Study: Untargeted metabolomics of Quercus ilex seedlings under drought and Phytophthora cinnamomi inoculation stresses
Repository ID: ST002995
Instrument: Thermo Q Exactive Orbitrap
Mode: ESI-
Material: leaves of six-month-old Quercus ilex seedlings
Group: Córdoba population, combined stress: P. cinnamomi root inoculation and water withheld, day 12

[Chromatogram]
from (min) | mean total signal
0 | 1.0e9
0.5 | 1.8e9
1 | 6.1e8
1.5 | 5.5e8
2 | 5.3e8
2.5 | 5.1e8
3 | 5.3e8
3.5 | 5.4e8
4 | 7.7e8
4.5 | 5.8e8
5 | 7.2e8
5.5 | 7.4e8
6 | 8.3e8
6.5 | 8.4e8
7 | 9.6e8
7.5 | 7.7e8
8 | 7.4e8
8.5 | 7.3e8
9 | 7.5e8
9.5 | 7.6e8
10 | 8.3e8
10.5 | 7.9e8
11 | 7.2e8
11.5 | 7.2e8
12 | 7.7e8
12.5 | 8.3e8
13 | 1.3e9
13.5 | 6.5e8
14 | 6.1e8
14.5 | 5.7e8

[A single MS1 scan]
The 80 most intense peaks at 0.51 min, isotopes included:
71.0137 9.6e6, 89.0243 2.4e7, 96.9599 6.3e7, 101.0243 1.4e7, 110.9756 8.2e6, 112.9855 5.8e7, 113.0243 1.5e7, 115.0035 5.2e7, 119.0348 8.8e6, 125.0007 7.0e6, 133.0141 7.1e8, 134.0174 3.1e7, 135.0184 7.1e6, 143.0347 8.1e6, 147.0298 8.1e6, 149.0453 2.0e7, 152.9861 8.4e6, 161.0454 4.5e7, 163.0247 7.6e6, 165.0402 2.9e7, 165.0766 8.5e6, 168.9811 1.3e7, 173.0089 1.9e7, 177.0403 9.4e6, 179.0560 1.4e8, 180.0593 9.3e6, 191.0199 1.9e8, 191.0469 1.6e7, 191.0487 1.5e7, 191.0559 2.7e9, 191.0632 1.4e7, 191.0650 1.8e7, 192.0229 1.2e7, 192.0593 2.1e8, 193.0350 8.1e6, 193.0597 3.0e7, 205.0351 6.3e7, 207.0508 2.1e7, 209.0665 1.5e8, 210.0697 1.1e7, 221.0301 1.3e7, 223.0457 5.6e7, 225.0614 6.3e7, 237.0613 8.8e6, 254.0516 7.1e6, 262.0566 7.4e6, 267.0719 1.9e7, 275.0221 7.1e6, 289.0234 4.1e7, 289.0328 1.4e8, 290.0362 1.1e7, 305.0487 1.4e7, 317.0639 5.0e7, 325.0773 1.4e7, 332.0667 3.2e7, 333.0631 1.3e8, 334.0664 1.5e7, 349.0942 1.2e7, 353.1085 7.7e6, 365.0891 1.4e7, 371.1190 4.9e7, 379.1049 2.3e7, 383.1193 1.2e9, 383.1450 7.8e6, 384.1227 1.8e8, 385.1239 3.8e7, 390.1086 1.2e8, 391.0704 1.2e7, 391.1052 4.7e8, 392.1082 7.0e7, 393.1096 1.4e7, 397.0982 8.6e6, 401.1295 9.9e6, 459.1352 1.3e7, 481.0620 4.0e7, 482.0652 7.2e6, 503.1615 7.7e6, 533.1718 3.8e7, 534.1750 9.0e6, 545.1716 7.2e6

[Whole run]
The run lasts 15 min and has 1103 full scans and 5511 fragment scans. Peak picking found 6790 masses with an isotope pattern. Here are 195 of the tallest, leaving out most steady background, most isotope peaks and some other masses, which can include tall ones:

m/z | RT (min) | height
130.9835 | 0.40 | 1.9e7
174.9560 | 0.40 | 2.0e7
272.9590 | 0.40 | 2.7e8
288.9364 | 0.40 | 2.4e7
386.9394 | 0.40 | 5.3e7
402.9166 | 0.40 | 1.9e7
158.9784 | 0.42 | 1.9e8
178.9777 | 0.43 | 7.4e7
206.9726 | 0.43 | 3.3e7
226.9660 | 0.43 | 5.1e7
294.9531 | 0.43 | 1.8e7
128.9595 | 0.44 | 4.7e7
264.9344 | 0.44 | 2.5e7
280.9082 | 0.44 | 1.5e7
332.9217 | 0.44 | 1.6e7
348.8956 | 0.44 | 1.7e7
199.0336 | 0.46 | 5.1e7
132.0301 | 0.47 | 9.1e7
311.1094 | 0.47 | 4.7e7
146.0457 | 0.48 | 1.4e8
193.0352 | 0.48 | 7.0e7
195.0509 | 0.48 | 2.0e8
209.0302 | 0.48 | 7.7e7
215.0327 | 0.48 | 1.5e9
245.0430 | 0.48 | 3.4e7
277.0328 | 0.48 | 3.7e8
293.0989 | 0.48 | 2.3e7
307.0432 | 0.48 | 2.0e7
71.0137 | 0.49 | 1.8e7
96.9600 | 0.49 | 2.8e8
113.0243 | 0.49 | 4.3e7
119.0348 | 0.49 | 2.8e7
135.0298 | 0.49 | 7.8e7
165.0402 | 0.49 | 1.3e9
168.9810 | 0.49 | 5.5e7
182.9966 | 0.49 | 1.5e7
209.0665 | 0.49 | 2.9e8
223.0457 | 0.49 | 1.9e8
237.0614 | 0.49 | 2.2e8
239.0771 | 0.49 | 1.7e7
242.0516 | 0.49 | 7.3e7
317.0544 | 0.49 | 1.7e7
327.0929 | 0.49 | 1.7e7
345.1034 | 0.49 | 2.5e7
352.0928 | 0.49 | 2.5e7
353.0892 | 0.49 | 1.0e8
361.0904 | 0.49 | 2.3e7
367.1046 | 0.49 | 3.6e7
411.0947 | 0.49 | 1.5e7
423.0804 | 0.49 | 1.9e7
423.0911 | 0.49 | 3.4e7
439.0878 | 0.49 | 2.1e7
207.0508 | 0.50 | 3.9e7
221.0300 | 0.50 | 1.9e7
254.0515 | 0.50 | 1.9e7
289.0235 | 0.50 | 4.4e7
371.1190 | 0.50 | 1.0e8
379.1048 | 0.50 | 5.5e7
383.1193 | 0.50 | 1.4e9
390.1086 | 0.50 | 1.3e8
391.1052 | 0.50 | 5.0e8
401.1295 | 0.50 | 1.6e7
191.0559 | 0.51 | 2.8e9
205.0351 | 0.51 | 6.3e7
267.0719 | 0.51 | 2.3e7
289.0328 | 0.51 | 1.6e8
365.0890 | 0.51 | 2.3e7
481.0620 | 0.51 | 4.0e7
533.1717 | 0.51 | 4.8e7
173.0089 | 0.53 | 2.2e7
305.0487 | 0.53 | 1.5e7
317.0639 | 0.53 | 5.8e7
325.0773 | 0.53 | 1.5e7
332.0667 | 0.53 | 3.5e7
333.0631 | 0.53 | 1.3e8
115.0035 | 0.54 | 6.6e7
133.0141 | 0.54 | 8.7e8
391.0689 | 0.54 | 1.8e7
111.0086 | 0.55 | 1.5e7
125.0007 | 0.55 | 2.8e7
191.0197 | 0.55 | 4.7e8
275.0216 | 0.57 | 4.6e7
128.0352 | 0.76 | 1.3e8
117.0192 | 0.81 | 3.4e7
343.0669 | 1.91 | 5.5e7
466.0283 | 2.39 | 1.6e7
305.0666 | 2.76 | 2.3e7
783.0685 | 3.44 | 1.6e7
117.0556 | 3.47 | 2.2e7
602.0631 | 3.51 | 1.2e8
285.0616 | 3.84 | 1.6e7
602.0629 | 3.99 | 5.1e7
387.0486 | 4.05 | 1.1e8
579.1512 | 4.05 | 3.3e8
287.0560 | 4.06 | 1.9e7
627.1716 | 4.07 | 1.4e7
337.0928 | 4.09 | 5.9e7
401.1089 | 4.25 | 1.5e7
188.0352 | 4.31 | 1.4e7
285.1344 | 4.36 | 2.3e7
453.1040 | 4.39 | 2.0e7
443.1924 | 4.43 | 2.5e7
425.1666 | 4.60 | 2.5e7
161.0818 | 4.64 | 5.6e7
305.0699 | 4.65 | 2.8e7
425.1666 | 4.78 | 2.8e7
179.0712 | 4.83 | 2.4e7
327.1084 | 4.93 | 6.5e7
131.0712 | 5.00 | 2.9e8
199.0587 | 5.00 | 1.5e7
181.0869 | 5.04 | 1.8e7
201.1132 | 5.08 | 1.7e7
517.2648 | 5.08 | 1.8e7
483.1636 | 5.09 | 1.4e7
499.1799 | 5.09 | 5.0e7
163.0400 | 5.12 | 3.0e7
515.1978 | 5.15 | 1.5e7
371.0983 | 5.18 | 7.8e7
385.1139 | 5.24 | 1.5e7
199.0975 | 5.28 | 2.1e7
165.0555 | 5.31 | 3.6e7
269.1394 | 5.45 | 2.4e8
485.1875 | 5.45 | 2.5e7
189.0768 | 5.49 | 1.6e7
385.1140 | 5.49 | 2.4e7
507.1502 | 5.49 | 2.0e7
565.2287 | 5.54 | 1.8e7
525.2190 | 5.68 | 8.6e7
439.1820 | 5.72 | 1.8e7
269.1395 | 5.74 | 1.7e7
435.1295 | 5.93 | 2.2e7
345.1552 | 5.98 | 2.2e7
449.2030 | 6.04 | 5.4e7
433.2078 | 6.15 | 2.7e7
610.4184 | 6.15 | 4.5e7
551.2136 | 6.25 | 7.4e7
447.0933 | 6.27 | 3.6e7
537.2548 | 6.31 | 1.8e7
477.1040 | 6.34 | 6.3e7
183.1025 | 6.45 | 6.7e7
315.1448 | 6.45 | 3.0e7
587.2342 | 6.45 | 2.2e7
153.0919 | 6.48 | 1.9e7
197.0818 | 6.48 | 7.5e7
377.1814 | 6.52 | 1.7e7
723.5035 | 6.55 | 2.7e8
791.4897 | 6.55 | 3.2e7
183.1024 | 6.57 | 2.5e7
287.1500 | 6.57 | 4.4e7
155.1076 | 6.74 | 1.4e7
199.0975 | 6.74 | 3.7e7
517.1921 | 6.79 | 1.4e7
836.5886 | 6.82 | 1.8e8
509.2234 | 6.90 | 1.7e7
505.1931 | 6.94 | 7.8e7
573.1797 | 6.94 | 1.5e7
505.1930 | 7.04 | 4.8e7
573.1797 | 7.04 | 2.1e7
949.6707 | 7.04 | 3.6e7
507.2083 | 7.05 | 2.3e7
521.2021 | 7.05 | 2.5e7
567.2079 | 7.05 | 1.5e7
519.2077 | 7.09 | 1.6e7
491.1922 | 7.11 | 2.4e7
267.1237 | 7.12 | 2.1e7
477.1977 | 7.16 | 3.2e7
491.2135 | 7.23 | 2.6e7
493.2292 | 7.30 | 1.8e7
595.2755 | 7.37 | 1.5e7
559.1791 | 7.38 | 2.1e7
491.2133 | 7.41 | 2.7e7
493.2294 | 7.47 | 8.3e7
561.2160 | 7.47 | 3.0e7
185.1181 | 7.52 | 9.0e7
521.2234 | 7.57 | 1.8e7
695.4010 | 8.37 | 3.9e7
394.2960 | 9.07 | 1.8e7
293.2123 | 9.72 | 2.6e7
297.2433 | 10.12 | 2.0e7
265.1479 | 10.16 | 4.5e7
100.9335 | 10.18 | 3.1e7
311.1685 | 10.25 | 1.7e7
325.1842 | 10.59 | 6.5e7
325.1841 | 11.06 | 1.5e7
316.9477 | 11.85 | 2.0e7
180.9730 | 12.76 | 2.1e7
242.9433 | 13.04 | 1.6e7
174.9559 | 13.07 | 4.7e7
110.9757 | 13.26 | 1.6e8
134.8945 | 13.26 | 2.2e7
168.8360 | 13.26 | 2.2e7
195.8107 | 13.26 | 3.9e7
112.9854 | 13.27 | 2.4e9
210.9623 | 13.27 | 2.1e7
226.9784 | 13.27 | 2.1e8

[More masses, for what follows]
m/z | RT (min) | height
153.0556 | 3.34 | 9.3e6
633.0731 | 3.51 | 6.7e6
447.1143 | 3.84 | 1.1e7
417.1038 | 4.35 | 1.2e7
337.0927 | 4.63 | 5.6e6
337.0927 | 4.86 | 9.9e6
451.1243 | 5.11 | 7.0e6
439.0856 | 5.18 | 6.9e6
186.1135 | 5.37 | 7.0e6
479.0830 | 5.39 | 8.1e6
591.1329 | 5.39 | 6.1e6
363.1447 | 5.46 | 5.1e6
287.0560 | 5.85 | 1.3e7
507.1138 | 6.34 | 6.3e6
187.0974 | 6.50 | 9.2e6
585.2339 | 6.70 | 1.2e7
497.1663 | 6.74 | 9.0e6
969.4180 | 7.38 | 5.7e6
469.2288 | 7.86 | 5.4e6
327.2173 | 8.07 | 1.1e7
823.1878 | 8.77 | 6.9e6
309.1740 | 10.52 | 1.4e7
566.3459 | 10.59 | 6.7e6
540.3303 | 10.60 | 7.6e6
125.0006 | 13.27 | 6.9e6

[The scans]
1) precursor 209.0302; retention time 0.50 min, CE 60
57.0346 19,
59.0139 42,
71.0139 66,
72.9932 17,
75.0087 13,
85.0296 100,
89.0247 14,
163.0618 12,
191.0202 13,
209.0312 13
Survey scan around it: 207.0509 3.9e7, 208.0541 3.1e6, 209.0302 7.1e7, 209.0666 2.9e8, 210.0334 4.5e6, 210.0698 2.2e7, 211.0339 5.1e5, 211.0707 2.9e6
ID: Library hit: Mucic acid; C6H10O8; [M-H]-; O=C(O)C(O)C(O)C(O)C(O)C(=O)O. Belongs to Organic oxygen compounds / Organooxygen compounds.
Peak formulas, by exact mass:
209.0312 C6H9O8- (precursor)
191.0202 C6H7O7- loss of H2O
89.0247 C3H5O3- loss of C3H4O5
85.0296 C4H5O2- loss of C2H4O6
75.0087 C2H3O3- loss of C4H6O5
72.9932 C2HO3- loss of C4H8O5
71.0139 C3H3O2- loss of C3H6O6
59.0139 C2H3O2- acetate or sugar cross-ring ion
57.0346 C3H5O- loss of C3H4O7

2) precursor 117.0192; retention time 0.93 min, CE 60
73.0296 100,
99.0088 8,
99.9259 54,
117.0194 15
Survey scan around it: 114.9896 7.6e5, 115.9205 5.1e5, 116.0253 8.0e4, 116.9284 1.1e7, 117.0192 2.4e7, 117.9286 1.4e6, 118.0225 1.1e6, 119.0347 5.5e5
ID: [M-H]- of C4H6O4, probably Succinic acid, O=C(O)CCC(=O)O. Estimated probability 0.75.
Candidates for C4H6O4 [M-H]-, with the chance of each:
Succinic acid, O=C(O)CCC(=O)O (0.75)
none of these (0.25)
Peak formulas, by exact mass:
117.0194 C4H5O4- (precursor)
99.0088 C4H3O3- loss of H2O
73.0296 C3H5O2- loss of CO2

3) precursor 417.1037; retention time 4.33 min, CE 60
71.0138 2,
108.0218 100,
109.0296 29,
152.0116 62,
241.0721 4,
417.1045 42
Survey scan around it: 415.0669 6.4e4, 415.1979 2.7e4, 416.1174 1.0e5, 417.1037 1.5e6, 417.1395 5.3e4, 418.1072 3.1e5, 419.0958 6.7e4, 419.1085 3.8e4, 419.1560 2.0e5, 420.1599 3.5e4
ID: Tentatively O=C(O)c1cc(OC2OCC(O)C(O)C2OC2OCC(O)(CO)C2O)ccc1O or a related isomer (C17H22O12, [M-H]-). Estimated probability 0.52. Likely class: Organooxygen compounds.
Candidates for C17H22O12 [M-H]-, with the chance of each:
O=C(O)c1cc(OC2OCC(O)C(O)C2OC2OCC(O)(CO)C2O)ccc1O (0.30)
none of these (0.70)
Peak formulas, by exact mass:
417.1045 C17H21O12- (precursor)
152.0116 C7H4O4-•
109.0296 C6H5O2-
108.0218 C6H4O2-•

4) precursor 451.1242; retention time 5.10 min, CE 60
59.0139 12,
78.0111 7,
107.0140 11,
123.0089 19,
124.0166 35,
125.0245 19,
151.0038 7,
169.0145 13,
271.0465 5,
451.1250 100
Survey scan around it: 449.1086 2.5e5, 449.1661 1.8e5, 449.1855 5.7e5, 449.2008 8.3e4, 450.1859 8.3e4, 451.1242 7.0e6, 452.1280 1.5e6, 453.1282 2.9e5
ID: Tentatively 6'-O-Galloylsalidroside, O=C(OCC1OC(OCCc2ccc(O)cc2)C(O)C(O)C1O)c1cc(O)c(O)c(O)c1 or a related isomer (C21H24O11, [M-H]-). Estimated probability 0.55.
Peak formulas, by exact mass:
451.1250 C21H23O11- (precursor)
271.0465 C11H11O8- loss of C10H12O3
169.0145 C7H5O5-
125.0245 C6H5O3-
124.0166 C6H4O3-•
59.0139 C2H3O2-

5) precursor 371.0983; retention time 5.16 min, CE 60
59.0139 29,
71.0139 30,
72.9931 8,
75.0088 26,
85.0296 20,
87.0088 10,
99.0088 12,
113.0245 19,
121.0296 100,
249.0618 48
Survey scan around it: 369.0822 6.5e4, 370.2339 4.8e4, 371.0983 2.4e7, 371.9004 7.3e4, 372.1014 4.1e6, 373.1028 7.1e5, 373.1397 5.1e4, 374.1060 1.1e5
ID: [M-H]- of 6-(3-benzoyloxy-2-hydroxypropoxy)-3,4,5-trihydroxyoxane-2-carboxylic acid (C16H20O10); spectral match. C(OC1OC(C(=O)O)C(O)C(O)C1O)C(O)COC(=O)c1ccccc1 Stereochemistry is not determined. Belongs to Organic oxygen compounds > Organooxygen compounds.
Peak formulas, by exact mass:
249.0618 C9H13O8- loss of C7H6O2
121.0296 C7H5O2-
113.0245 C5H5O3-
99.0088 C4H3O3-
87.0088 C3H3O3-
85.0296 C4H5O2-
75.0088 C2H3O3-
72.9931 C2HO3-
71.0139 C3H3O2-
59.0139 C2H3O2-

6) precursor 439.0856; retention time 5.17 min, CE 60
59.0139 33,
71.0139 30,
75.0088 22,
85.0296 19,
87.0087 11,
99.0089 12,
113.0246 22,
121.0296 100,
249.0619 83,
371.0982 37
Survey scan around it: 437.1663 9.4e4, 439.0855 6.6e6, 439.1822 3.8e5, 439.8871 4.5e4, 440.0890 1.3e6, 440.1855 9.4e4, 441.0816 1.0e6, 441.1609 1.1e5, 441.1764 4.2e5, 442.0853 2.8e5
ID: Appears at about the same time as scan 5, and together they fit one molecule, C16H20O10, as [M-H]- there and [M-H+HCOONa]- here. Without that clue: Tentatively O=C(OCC(O)COC1OC(C(=O)O)C(O)C(O)C1O)c1ccccc1 or a related isomer (C16H20O10, [M-H+HCOONa]-). Estimated probability 0.60. Likely class: Organooxygen compounds. This ion alone may not settle the call.
Peak formulas, by exact mass:
371.0982 C16H19O10- loss of CHNaO2
249.0619 C9H13O8- loss of C8H7NaO4
121.0296 C7H5O2-
113.0246 C5H5O3-
99.0089 C4H3O3-
87.0087 C3H3O3-
85.0296 C4H5O2-
75.0088 C2H3O3-
71.0139 C3H3O2-
59.0139 C2H3O2-

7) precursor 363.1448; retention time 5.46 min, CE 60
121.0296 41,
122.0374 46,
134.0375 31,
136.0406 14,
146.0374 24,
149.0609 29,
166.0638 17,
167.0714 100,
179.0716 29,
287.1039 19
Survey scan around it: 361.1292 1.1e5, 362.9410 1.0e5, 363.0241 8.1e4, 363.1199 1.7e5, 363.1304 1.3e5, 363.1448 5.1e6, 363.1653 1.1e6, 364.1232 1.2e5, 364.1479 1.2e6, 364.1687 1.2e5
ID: [M-H]- of C19H24O7, probably COc1cc(C(O)C(CO)Oc2ccc(CCCO)cc2O)ccc1O. Estimated probability 0.72.
Candidates for C19H24O7 [M-H]-, with the chance of each:
COc1cc(C(O)C(CO)Oc2ccc(CCCO)cc2O)ccc1O (0.72)
none of these (0.28)
Peak formulas, by exact mass:
179.0716 C10H11O3- loss of C9H12O4
167.0714 C9H11O3- from *Oc1ccc(CCCO)cc1O
166.0638 C9H10O3-•
149.0609 C9H9O2- from *c1ccc(CCCO)cc1O
146.0374 C9H6O2-•
134.0375 C8H6O2-•
122.0374 C7H6O2-•
121.0296 C7H5O2- from *c1ccc(O)c(OC)c1

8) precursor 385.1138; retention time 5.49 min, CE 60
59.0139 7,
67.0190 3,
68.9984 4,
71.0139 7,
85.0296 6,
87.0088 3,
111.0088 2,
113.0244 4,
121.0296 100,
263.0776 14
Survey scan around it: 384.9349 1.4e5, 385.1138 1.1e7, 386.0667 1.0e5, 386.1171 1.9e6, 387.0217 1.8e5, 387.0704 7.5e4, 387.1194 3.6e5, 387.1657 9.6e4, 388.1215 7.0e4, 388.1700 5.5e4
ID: Tentatively COC1C(C(=O)O)OC(OCC(O)COC(=O)c2ccccc2)C(O)C1O or a related isomer (C17H22O10, [M-H]-). Estimated probability 0.52. Likely class: Organooxygen compounds.
Peak formulas, by exact mass:
263.0776 C10H15O8- loss of C7H6O2
121.0296 C7H5O2-
85.0296 C4H5O2-
71.0139 C3H3O2-
68.9984 C3HO2-
59.0139 C2H3O2-

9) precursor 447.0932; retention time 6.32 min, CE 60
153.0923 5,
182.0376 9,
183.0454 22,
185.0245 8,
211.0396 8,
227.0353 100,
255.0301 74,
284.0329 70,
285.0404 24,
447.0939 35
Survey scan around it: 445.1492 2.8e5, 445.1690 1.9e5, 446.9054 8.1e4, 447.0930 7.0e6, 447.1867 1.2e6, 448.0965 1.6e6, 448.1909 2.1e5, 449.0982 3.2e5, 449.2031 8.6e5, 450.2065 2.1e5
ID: [M-H]-, C21H20O11, O=c1c(OC2OC(CO)C(O)C(O)C2O)c(-c2ccc(O)cc2)oc2cc(O)cc(O)c12, Kaempferol-3-O-glucoside [level 2] Stereochemistry is not determined. Class: Phenylpropanoids and polyketides > Flavonoids.
Peak formulas, by exact mass:
447.0939 C21H19O11- (precursor)
285.0404 C15H9O6- loss of C6H10O5
284.0329 C15H8O6-•
227.0353 C13H7O4-
211.0396 C13H7O3-
183.0454 C12H7O2-

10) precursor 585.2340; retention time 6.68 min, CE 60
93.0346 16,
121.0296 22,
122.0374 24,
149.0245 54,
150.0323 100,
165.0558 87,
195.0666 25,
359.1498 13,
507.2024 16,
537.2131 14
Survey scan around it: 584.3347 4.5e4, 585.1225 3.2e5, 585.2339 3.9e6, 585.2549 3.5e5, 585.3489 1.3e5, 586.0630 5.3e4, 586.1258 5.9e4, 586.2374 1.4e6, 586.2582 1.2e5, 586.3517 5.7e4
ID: Tentatively COc1cc(C(O)C(CO)Oc2c(OC)cc(C3Oc4c(OC)cc(CCCO)cc4C3CO)cc2OC)ccc1O or a related isomer (C31H38O11, [M-H]-). Estimated probability 0.50.
Candidates for C31H38O11 [M-H]-, with the chance of each:
COc1cc(C(O)C(CO)Oc2c(OC)cc(C3Oc4c(OC)cc(CCCO)cc4C3CO)cc2OC)ccc1O (0.28)
none of these (0.72)
Peak formulas, by exact mass:
537.2131 C30H33O9- loss of CH4O2
507.2024 C29H31O8- loss of C2H6O3
359.1498 C20H23O6-
195.0666 C10H11O4-
165.0558 C9H9O3-
150.0323 C8H6O3-•
149.0245 C8H5O3-
122.0374 C7H6O2-•
121.0296 C7H5O2-
93.0346 C6H5O-

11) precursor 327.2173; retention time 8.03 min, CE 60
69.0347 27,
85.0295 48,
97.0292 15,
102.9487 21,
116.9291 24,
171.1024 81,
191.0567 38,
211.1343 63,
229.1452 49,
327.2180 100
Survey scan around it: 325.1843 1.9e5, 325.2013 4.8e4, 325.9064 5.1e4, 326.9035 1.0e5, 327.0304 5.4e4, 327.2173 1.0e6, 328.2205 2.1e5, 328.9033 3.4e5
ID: A weak lead: FA 18:2;O3, C18H32O5, [M-H]-. Estimated probability 0.51.
Peak formulas, by exact mass:
327.2180 C18H31O5- (precursor)
229.1452 C12H21O4- loss of C6H10O
211.1343 C12H19O3- loss of C6H12O2
171.1024 C9H15O3- loss of C9H16O2
97.0292 C5H5O2-
85.0295 C4H5O2-
69.0347 C4H5O-

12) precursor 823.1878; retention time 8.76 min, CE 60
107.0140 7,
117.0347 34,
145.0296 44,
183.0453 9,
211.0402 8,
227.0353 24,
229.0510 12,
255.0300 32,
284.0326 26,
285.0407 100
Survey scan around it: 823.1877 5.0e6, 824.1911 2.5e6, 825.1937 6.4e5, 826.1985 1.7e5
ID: Tentatively CC(=O)OC1C(COC(=O)C=Cc2ccc(O)cc2)OC(Oc2c(-c3ccc(O)cc3)oc3cc(O)cc(O)c3c2=O)C(OC(=O)C=Cc2ccc(O)cc2)C1OC(C)=O or a related isomer (C43H36O17, [M-H]-). Estimated probability 0.52. Likely class: Flavonoids.
Candidates for C43H36O17 [M-H]-, with the chance of each:
CC(=O)OC1C(COC(=O)C=Cc2ccc(O)cc2)OC(Oc2c(-c3ccc(O)cc3)oc3cc(O)cc(O)c3c2=O)C(OC(=O)C=Cc2ccc(O)cc2)C1OC(C)=O (0.22)
CC(=O)OCC1OC(Oc2c(-c3ccc(O)cc3)oc3cc(O)cc(O)c3c2=O)C(OC(=O)C=Cc2ccc(O)cc2)C(OC(C)=O)C1OC(=O)C=Cc1ccc(O)cc1 (0.11)
CC(=O)OC1C(Oc2c(-c3ccc(O)cc3)oc3cc(O)cc(O)c3c2=O)OC(COC(=O)C=Cc2ccc(O)cc2)C(OC(=O)C=Cc2ccc(O)cc2)C1OC(C)=O (0.09)
none of these (0.58)
Peak formulas, by exact mass:
285.0407 C15H9O6-
284.0326 C15H8O6-•
229.0510 C13H9O4-
227.0353 C13H7O4-
211.0402 C13H7O3-
183.0453 C12H7O2-
145.0296 C9H5O2-
117.0347 C8H5O-

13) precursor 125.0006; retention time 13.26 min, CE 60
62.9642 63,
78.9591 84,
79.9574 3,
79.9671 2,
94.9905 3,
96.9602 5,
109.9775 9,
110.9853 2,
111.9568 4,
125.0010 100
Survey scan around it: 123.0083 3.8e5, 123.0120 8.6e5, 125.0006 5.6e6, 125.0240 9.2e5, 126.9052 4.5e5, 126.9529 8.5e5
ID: Level 2: Dimethyl phosphate | C2H7O4P | [M-H]- | COP(=O)(O)OC.
Peak formulas, by exact mass:
125.0010 C2H6O4P- (precursor)
110.9853 CH4O4P- loss of CH2
94.9905 CH4O3P- loss of CH2O
78.9591 O3P- metaphosphate

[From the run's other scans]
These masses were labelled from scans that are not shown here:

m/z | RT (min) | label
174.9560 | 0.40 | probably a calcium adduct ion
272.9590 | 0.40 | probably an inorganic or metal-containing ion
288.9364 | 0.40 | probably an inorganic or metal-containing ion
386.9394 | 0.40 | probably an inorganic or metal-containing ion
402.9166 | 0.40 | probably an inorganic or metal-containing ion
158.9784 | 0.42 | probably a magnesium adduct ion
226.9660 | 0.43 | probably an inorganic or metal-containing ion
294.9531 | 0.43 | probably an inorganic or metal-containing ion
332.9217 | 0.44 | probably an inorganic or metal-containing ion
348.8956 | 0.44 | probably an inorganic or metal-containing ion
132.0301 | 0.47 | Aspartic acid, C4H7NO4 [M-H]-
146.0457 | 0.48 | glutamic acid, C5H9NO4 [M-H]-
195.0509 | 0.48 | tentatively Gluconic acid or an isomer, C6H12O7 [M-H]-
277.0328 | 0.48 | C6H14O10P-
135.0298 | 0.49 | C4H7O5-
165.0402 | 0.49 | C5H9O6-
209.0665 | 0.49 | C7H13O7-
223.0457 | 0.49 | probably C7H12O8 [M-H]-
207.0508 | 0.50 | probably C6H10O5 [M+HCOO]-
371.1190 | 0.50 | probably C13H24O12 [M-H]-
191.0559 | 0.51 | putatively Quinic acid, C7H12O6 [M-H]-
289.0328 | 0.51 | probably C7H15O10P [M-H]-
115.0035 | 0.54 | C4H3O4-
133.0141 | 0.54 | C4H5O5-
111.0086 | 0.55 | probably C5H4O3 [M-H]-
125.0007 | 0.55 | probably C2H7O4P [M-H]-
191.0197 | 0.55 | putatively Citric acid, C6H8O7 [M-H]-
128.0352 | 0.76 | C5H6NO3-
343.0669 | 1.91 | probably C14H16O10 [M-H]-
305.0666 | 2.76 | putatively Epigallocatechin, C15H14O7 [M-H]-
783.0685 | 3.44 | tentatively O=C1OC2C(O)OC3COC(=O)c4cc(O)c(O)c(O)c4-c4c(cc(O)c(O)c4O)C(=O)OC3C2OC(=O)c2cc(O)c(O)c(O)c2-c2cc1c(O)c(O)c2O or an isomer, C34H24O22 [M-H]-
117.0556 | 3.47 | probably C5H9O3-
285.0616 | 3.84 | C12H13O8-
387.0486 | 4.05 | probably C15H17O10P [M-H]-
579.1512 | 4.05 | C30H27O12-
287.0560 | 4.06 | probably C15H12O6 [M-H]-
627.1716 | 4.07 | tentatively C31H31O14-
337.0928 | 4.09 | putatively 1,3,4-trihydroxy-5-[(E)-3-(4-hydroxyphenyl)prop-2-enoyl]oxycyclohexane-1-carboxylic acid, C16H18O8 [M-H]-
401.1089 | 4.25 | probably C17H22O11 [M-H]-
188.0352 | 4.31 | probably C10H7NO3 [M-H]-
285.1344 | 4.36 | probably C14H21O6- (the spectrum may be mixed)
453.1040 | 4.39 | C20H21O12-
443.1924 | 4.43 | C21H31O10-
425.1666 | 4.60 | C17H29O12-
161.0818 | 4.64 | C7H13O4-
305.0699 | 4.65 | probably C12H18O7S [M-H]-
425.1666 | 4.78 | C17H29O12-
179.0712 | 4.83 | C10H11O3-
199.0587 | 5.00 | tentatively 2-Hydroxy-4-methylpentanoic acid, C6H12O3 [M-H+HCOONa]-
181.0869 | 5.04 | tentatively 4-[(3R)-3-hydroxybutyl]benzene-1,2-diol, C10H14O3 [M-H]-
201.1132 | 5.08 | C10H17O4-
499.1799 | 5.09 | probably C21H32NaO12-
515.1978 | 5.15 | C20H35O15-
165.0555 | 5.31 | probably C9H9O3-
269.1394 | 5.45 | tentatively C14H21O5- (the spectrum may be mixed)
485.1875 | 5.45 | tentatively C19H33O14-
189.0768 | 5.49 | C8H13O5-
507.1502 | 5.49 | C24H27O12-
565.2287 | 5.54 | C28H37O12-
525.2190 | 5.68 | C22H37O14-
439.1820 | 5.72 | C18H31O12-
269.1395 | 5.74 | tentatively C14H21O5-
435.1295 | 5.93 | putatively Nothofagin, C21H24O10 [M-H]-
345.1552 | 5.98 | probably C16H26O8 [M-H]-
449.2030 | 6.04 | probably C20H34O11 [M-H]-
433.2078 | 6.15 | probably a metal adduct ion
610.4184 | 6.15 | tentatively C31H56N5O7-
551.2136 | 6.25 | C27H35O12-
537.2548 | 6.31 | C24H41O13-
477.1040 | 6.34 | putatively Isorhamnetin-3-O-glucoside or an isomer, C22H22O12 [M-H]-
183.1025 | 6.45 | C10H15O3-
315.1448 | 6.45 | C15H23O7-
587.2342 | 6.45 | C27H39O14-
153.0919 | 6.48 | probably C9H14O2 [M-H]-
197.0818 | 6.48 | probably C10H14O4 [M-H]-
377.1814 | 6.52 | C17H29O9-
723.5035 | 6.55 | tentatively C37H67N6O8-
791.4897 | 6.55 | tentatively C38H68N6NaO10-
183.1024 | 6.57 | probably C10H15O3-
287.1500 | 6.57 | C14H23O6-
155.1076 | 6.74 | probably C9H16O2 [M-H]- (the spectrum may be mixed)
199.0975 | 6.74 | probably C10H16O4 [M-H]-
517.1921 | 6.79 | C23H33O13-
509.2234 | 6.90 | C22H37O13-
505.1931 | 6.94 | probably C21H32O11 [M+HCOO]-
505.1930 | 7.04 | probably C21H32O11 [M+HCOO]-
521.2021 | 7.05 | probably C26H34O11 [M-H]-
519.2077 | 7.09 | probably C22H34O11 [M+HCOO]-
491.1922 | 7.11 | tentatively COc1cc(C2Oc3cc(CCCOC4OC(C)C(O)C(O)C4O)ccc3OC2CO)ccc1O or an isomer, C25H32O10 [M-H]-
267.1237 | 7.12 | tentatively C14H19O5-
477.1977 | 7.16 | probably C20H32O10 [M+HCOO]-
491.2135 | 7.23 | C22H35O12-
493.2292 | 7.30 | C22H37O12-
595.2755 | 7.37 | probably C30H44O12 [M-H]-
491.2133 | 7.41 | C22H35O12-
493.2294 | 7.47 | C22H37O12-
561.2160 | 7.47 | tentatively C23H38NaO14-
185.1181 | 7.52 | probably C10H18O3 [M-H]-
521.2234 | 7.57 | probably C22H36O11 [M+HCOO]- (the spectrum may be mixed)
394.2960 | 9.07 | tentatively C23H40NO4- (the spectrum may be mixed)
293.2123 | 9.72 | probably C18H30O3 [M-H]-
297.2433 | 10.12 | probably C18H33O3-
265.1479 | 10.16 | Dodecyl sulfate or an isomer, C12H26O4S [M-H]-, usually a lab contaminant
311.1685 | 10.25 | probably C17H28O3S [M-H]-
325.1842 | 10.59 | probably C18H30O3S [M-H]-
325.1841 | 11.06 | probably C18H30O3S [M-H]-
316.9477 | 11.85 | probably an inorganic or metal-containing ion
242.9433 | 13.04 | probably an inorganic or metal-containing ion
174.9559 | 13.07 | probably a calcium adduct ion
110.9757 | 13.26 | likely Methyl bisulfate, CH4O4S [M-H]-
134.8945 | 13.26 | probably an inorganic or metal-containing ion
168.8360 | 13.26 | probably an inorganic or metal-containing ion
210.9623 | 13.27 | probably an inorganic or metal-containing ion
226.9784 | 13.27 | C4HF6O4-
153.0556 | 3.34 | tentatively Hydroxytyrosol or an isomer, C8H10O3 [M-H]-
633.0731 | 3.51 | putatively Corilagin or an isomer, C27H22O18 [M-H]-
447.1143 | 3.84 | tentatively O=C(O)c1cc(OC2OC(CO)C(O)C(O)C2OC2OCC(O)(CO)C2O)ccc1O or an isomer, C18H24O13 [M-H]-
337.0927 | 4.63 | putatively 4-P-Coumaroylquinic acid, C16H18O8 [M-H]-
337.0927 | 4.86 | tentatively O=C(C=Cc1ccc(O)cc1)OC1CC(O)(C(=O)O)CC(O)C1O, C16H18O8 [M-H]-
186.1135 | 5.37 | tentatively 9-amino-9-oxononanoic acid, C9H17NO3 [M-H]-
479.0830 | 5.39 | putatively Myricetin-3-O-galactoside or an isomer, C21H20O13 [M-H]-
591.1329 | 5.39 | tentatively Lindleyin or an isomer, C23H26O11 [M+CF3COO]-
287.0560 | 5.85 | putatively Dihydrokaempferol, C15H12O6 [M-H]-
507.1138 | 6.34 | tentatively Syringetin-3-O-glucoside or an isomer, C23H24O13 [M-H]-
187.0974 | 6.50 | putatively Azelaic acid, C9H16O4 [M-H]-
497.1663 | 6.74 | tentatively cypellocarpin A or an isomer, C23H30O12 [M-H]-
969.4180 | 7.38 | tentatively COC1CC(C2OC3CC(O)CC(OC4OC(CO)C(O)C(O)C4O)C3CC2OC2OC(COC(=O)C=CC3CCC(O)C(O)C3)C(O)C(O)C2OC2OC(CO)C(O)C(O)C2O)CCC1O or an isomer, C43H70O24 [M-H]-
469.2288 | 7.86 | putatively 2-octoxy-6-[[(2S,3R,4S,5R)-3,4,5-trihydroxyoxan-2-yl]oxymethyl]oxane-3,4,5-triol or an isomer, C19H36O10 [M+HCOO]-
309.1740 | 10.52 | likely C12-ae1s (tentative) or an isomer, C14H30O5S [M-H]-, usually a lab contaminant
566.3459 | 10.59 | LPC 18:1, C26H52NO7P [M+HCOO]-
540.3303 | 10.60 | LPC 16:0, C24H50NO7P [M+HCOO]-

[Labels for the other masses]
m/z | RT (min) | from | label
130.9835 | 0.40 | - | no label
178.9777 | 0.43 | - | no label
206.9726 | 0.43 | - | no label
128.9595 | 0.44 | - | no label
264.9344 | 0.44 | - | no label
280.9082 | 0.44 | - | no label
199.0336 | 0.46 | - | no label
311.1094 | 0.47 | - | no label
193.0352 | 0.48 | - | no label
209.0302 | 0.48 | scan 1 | putatively Mucic acid, C6H10O8 [M-H]-
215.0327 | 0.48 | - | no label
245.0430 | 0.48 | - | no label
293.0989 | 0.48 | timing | probably [2M-H]- of the molecule that gives 146.0457 (glutamic acid)
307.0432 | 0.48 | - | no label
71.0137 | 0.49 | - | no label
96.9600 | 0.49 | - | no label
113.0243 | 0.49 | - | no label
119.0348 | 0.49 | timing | probably [M-H]- of the molecule that gives 165.0402 (C4H8O4)
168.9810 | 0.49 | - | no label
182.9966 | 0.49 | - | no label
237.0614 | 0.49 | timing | probably [M+HCOO]- of the molecule that gives 191.0559 (putatively Quinic acid)
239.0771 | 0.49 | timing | probably [2M-H]- of the molecule that gives 165.0402 (C4H8O4)
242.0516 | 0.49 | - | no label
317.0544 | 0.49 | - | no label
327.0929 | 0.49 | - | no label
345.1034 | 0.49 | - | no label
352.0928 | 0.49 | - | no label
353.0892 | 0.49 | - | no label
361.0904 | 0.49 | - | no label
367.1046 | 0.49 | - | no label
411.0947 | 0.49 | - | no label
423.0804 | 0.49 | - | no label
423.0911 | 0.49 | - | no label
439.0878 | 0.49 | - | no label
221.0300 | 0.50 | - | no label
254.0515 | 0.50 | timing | probably [M+NO3]- of the molecule that gives 191.0559 (putatively Quinic acid)
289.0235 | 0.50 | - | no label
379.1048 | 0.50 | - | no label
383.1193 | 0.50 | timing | probably [2M-H]- of the molecule that gives 191.0559 (putatively Quinic acid)
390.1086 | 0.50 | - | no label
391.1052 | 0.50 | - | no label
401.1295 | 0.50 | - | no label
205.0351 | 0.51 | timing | probably [M-H-H2O]- of the molecule that gives 223.0457 (C7H12O8)
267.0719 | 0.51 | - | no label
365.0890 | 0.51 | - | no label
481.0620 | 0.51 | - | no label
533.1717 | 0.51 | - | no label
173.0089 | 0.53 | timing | probably [M-H-H2O]- of the molecule that gives 191.0197 (putatively Citric acid)
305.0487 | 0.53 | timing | probably [M+CF3COO]- of the molecule that gives 191.0559 (putatively Quinic acid)
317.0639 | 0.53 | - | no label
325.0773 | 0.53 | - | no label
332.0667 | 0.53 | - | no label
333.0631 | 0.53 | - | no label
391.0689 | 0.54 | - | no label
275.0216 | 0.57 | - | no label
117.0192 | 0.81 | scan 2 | likely Succinic acid, C4H6O4 [M-H]-
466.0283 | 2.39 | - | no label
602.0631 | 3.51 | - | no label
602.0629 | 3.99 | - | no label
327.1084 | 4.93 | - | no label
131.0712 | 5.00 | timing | probably [M-H]- of the molecule that gives 199.0587 (tentatively 2-Hydroxy-4-methylpentanoic acid)
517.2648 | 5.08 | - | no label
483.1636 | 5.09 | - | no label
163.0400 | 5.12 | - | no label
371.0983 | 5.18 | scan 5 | putatively 6-(3-benzoyloxy-2-hydroxypropoxy)-3,4,5-trihydroxyoxane-2-carboxylic acid or an isomer, C16H20O10 [M-H]-
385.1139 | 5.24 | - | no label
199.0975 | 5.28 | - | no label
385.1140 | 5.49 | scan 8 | tentatively COC1C(C(=O)O)OC(OCC(O)COC(=O)c2ccccc2)C(O)C1O or an isomer, C17H22O10 [M-H]-
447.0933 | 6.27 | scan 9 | putatively Kaempferol-3-O-glucoside or an isomer, C21H20O11 [M-H]-
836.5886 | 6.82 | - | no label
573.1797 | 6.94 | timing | probably [M+HCOO+HCOONa]- of the molecule that gives 505.1931 (C21H32O11)
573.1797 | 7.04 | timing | probably [M+HCOO+HCOONa]- of the molecule that gives 505.1930 (C21H32O11)
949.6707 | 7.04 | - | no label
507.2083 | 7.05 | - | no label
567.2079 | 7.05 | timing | probably [M+HCOO]- of the molecule that gives 521.2021 (C26H34O11)
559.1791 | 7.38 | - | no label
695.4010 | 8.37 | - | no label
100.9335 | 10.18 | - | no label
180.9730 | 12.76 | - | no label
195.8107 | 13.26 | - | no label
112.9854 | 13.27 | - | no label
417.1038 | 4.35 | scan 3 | tentatively O=C(O)c1cc(OC2OCC(O)C(O)C2OC2OCC(O)(CO)C2O)ccc1O or an isomer, C17H22O12 [M-H]-
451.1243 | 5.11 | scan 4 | tentatively 6'-O-Galloylsalidroside or an isomer, C21H24O11 [M-H]-
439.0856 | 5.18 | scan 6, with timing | tentatively O=C(OCC(O)COC1OC(C(=O)O)C(O)C(O)C1O)c1ccccc1 or an isomer, C16H20O10 [M-H+HCOONa]-, though it may just be [M-H+HCOONa]- of the molecule that gives 371.0983 (C16H20O10)
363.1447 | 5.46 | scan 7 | likely COc1cc(C(O)C(CO)Oc2ccc(CCCO)cc2O)ccc1O, C19H24O7 [M-H]-
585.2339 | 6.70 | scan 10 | tentatively COc1cc(C(O)C(CO)Oc2c(OC)cc(C3Oc4c(OC)cc(CCCO)cc4C3CO)cc2OC)ccc1O or an isomer, C31H38O11 [M-H]-
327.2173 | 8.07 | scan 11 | tentatively FA 18:2;O3, C18H32O5 [M-H]-
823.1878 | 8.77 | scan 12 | tentatively CC(=O)OC1C(COC(=O)C=Cc2ccc(O)cc2)OC(Oc2c(-c3ccc(O)cc3)oc3cc(O)cc(O)c3c2=O)C(OC(=O)C=Cc2ccc(O)cc2)C1OC(C)=O or an isomer, C43H36O17 [M-H]-
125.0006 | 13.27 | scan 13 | putatively Dimethyl phosphate, C2H7O4P [M-H]-

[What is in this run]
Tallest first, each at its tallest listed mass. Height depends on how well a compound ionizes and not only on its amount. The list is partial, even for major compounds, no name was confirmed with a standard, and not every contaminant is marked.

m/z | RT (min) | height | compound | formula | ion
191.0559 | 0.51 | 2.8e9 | putatively Quinic acid | C7H12O6 | [M-H]-
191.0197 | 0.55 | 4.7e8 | putatively Citric acid | C6H8O7 | [M-H]-
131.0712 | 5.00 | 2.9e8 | tentatively 2-Hydroxy-4-methylpentanoic acid | C6H12O3 | probably [M-H]-
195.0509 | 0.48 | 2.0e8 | tentatively Gluconic acid or an isomer | C6H12O7 | [M-H]-
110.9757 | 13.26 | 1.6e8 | likely Methyl bisulfate | CH4O4S | [M-H]-
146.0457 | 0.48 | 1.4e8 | glutamic acid | C5H9NO4 | [M-H]-
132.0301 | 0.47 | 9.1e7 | Aspartic acid | C4H7NO4 | [M-H]-
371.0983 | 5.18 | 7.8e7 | putatively 6-(3-benzoyloxy-2-hydroxypropoxy)-3,4,5-trihydroxyoxane-2-carboxylic acid or an isomer | C16H20O10 | [M-H]-
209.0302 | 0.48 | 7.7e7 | putatively Mucic acid | C6H10O8 | [M-H]-
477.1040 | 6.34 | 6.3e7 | putatively Isorhamnetin-3-O-glucoside or an isomer | C22H22O12 | [M-H]-
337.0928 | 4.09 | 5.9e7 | putatively 1,3,4-trihydroxy-5-[(E)-3-(4-hydroxyphenyl)prop-2-enoyl]oxycyclohexane-1-carboxylic acid | C16H18O8 | [M-H]-
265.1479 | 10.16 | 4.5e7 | Dodecyl sulfate or an isomer, usually a lab contaminant | C12H26O4S | [M-H]-
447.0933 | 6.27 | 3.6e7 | putatively Kaempferol-3-O-glucoside or an isomer | C21H20O11 | [M-H]-
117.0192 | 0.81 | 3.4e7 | likely Succinic acid | C4H6O4 | [M-H]-
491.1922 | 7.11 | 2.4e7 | tentatively COc1cc(C2Oc3cc(CCCOC4OC(C)C(O)C(O)C4O)ccc3OC2CO)ccc1O or an isomer | C25H32O10 | [M-H]-
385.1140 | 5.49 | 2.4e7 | tentatively COC1C(C(=O)O)OC(OCC(O)COC(=O)c2ccccc2)C(O)C1O or an isomer | C17H22O10 | [M-H]-
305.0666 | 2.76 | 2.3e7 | putatively Epigallocatechin | C15H14O7 | [M-H]-
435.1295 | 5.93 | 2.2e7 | putatively Nothofagin | C21H24O10 | [M-H]-
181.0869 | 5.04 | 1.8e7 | tentatively 4-[(3R)-3-hydroxybutyl]benzene-1,2-diol | C10H14O3 | [M-H]-
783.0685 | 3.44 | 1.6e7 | tentatively O=C1OC2C(O)OC3COC(=O)c4cc(O)c(O)c(O)c4-c4c(cc(O)c(O)c4O)C(=O)OC3C2OC(=O)c2cc(O)c(O)c(O)c2-c2cc1c(O)c(O)c2O or an isomer | C34H24O22 | [M-H]-
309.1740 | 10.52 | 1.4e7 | likely C12-ae1s (tentative) or an isomer, usually a lab contaminant | C14H30O5S | [M-H]-
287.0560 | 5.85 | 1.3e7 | putatively Dihydrokaempferol | C15H12O6 | [M-H]-
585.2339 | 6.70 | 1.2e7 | tentatively COc1cc(C(O)C(CO)Oc2c(OC)cc(C3Oc4c(OC)cc(CCCO)cc4C3CO)cc2OC)ccc1O or an isomer | C31H38O11 | [M-H]-
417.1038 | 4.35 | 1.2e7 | tentatively O=C(O)c1cc(OC2OCC(O)C(O)C2OC2OCC(O)(CO)C2O)ccc1O or an isomer | C17H22O12 | [M-H]-
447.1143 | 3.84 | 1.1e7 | tentatively O=C(O)c1cc(OC2OC(CO)C(O)C(O)C2OC2OCC(O)(CO)C2O)ccc1O or an isomer | C18H24O13 | [M-H]-
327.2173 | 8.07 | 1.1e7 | tentatively FA 18:2;O3 | C18H32O5 | [M-H]-
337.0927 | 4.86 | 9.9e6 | tentatively O=C(C=Cc1ccc(O)cc1)OC1CC(O)(C(=O)O)CC(O)C1O | C16H18O8 | [M-H]-
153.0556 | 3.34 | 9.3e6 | tentatively Hydroxytyrosol or an isomer | C8H10O3 | [M-H]-
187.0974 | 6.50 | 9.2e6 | putatively Azelaic acid | C9H16O4 | [M-H]-
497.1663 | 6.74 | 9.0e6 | tentatively cypellocarpin A or an isomer | C23H30O12 | [M-H]-
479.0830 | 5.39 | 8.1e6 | putatively Myricetin-3-O-galactoside or an isomer | C21H20O13 | [M-H]-
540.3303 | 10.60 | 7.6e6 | LPC 16:0 | C24H50NO7P | [M+HCOO]-
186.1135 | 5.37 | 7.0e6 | tentatively 9-amino-9-oxononanoic acid | C9H17NO3 | [M-H]-
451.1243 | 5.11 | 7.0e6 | tentatively 6'-O-Galloylsalidroside or an isomer | C21H24O11 | [M-H]-
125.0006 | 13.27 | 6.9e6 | putatively Dimethyl phosphate | C2H7O4P | [M-H]-
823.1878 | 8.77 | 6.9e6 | tentatively CC(=O)OC1C(COC(=O)C=Cc2ccc(O)cc2)OC(Oc2c(-c3ccc(O)cc3)oc3cc(O)cc(O)c3c2=O)C(OC(=O)C=Cc2ccc(O)cc2)C1OC(C)=O or an isomer | C43H36O17 | [M-H]-
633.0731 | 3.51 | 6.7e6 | putatively Corilagin or an isomer | C27H22O18 | [M-H]-
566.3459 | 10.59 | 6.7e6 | LPC 18:1 | C26H52NO7P | [M+HCOO]-
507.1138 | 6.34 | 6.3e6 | tentatively Syringetin-3-O-glucoside or an isomer | C23H24O13 | [M-H]-
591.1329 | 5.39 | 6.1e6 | tentatively Lindleyin or an isomer | C23H26O11 | [M+CF3COO]-
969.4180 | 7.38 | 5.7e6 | tentatively COC1CC(C2OC3CC(O)CC(OC4OC(CO)C(O)C(O)C4O)C3CC2OC2OC(COC(=O)C=CC3CCC(O)C(O)C3)C(O)C(O)C2OC2OC(CO)C(O)C(O)C2O)CCC1O or an isomer | C43H70O24 | [M-H]-
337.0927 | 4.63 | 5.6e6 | putatively 4-P-Coumaroylquinic acid | C16H18O8 | [M-H]-
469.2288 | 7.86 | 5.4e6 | putatively 2-octoxy-6-[[(2S,3R,4S,5R)-3,4,5-trihydroxyoxan-2-yl]oxymethyl]oxane-3,4,5-triol or an isomer | C19H36O10 | [M+HCOO]-
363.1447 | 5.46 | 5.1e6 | likely COc1cc(C(O)C(CO)Oc2ccc(CCCO)cc2O)ccc1O | C19H24O7 | [M-H]-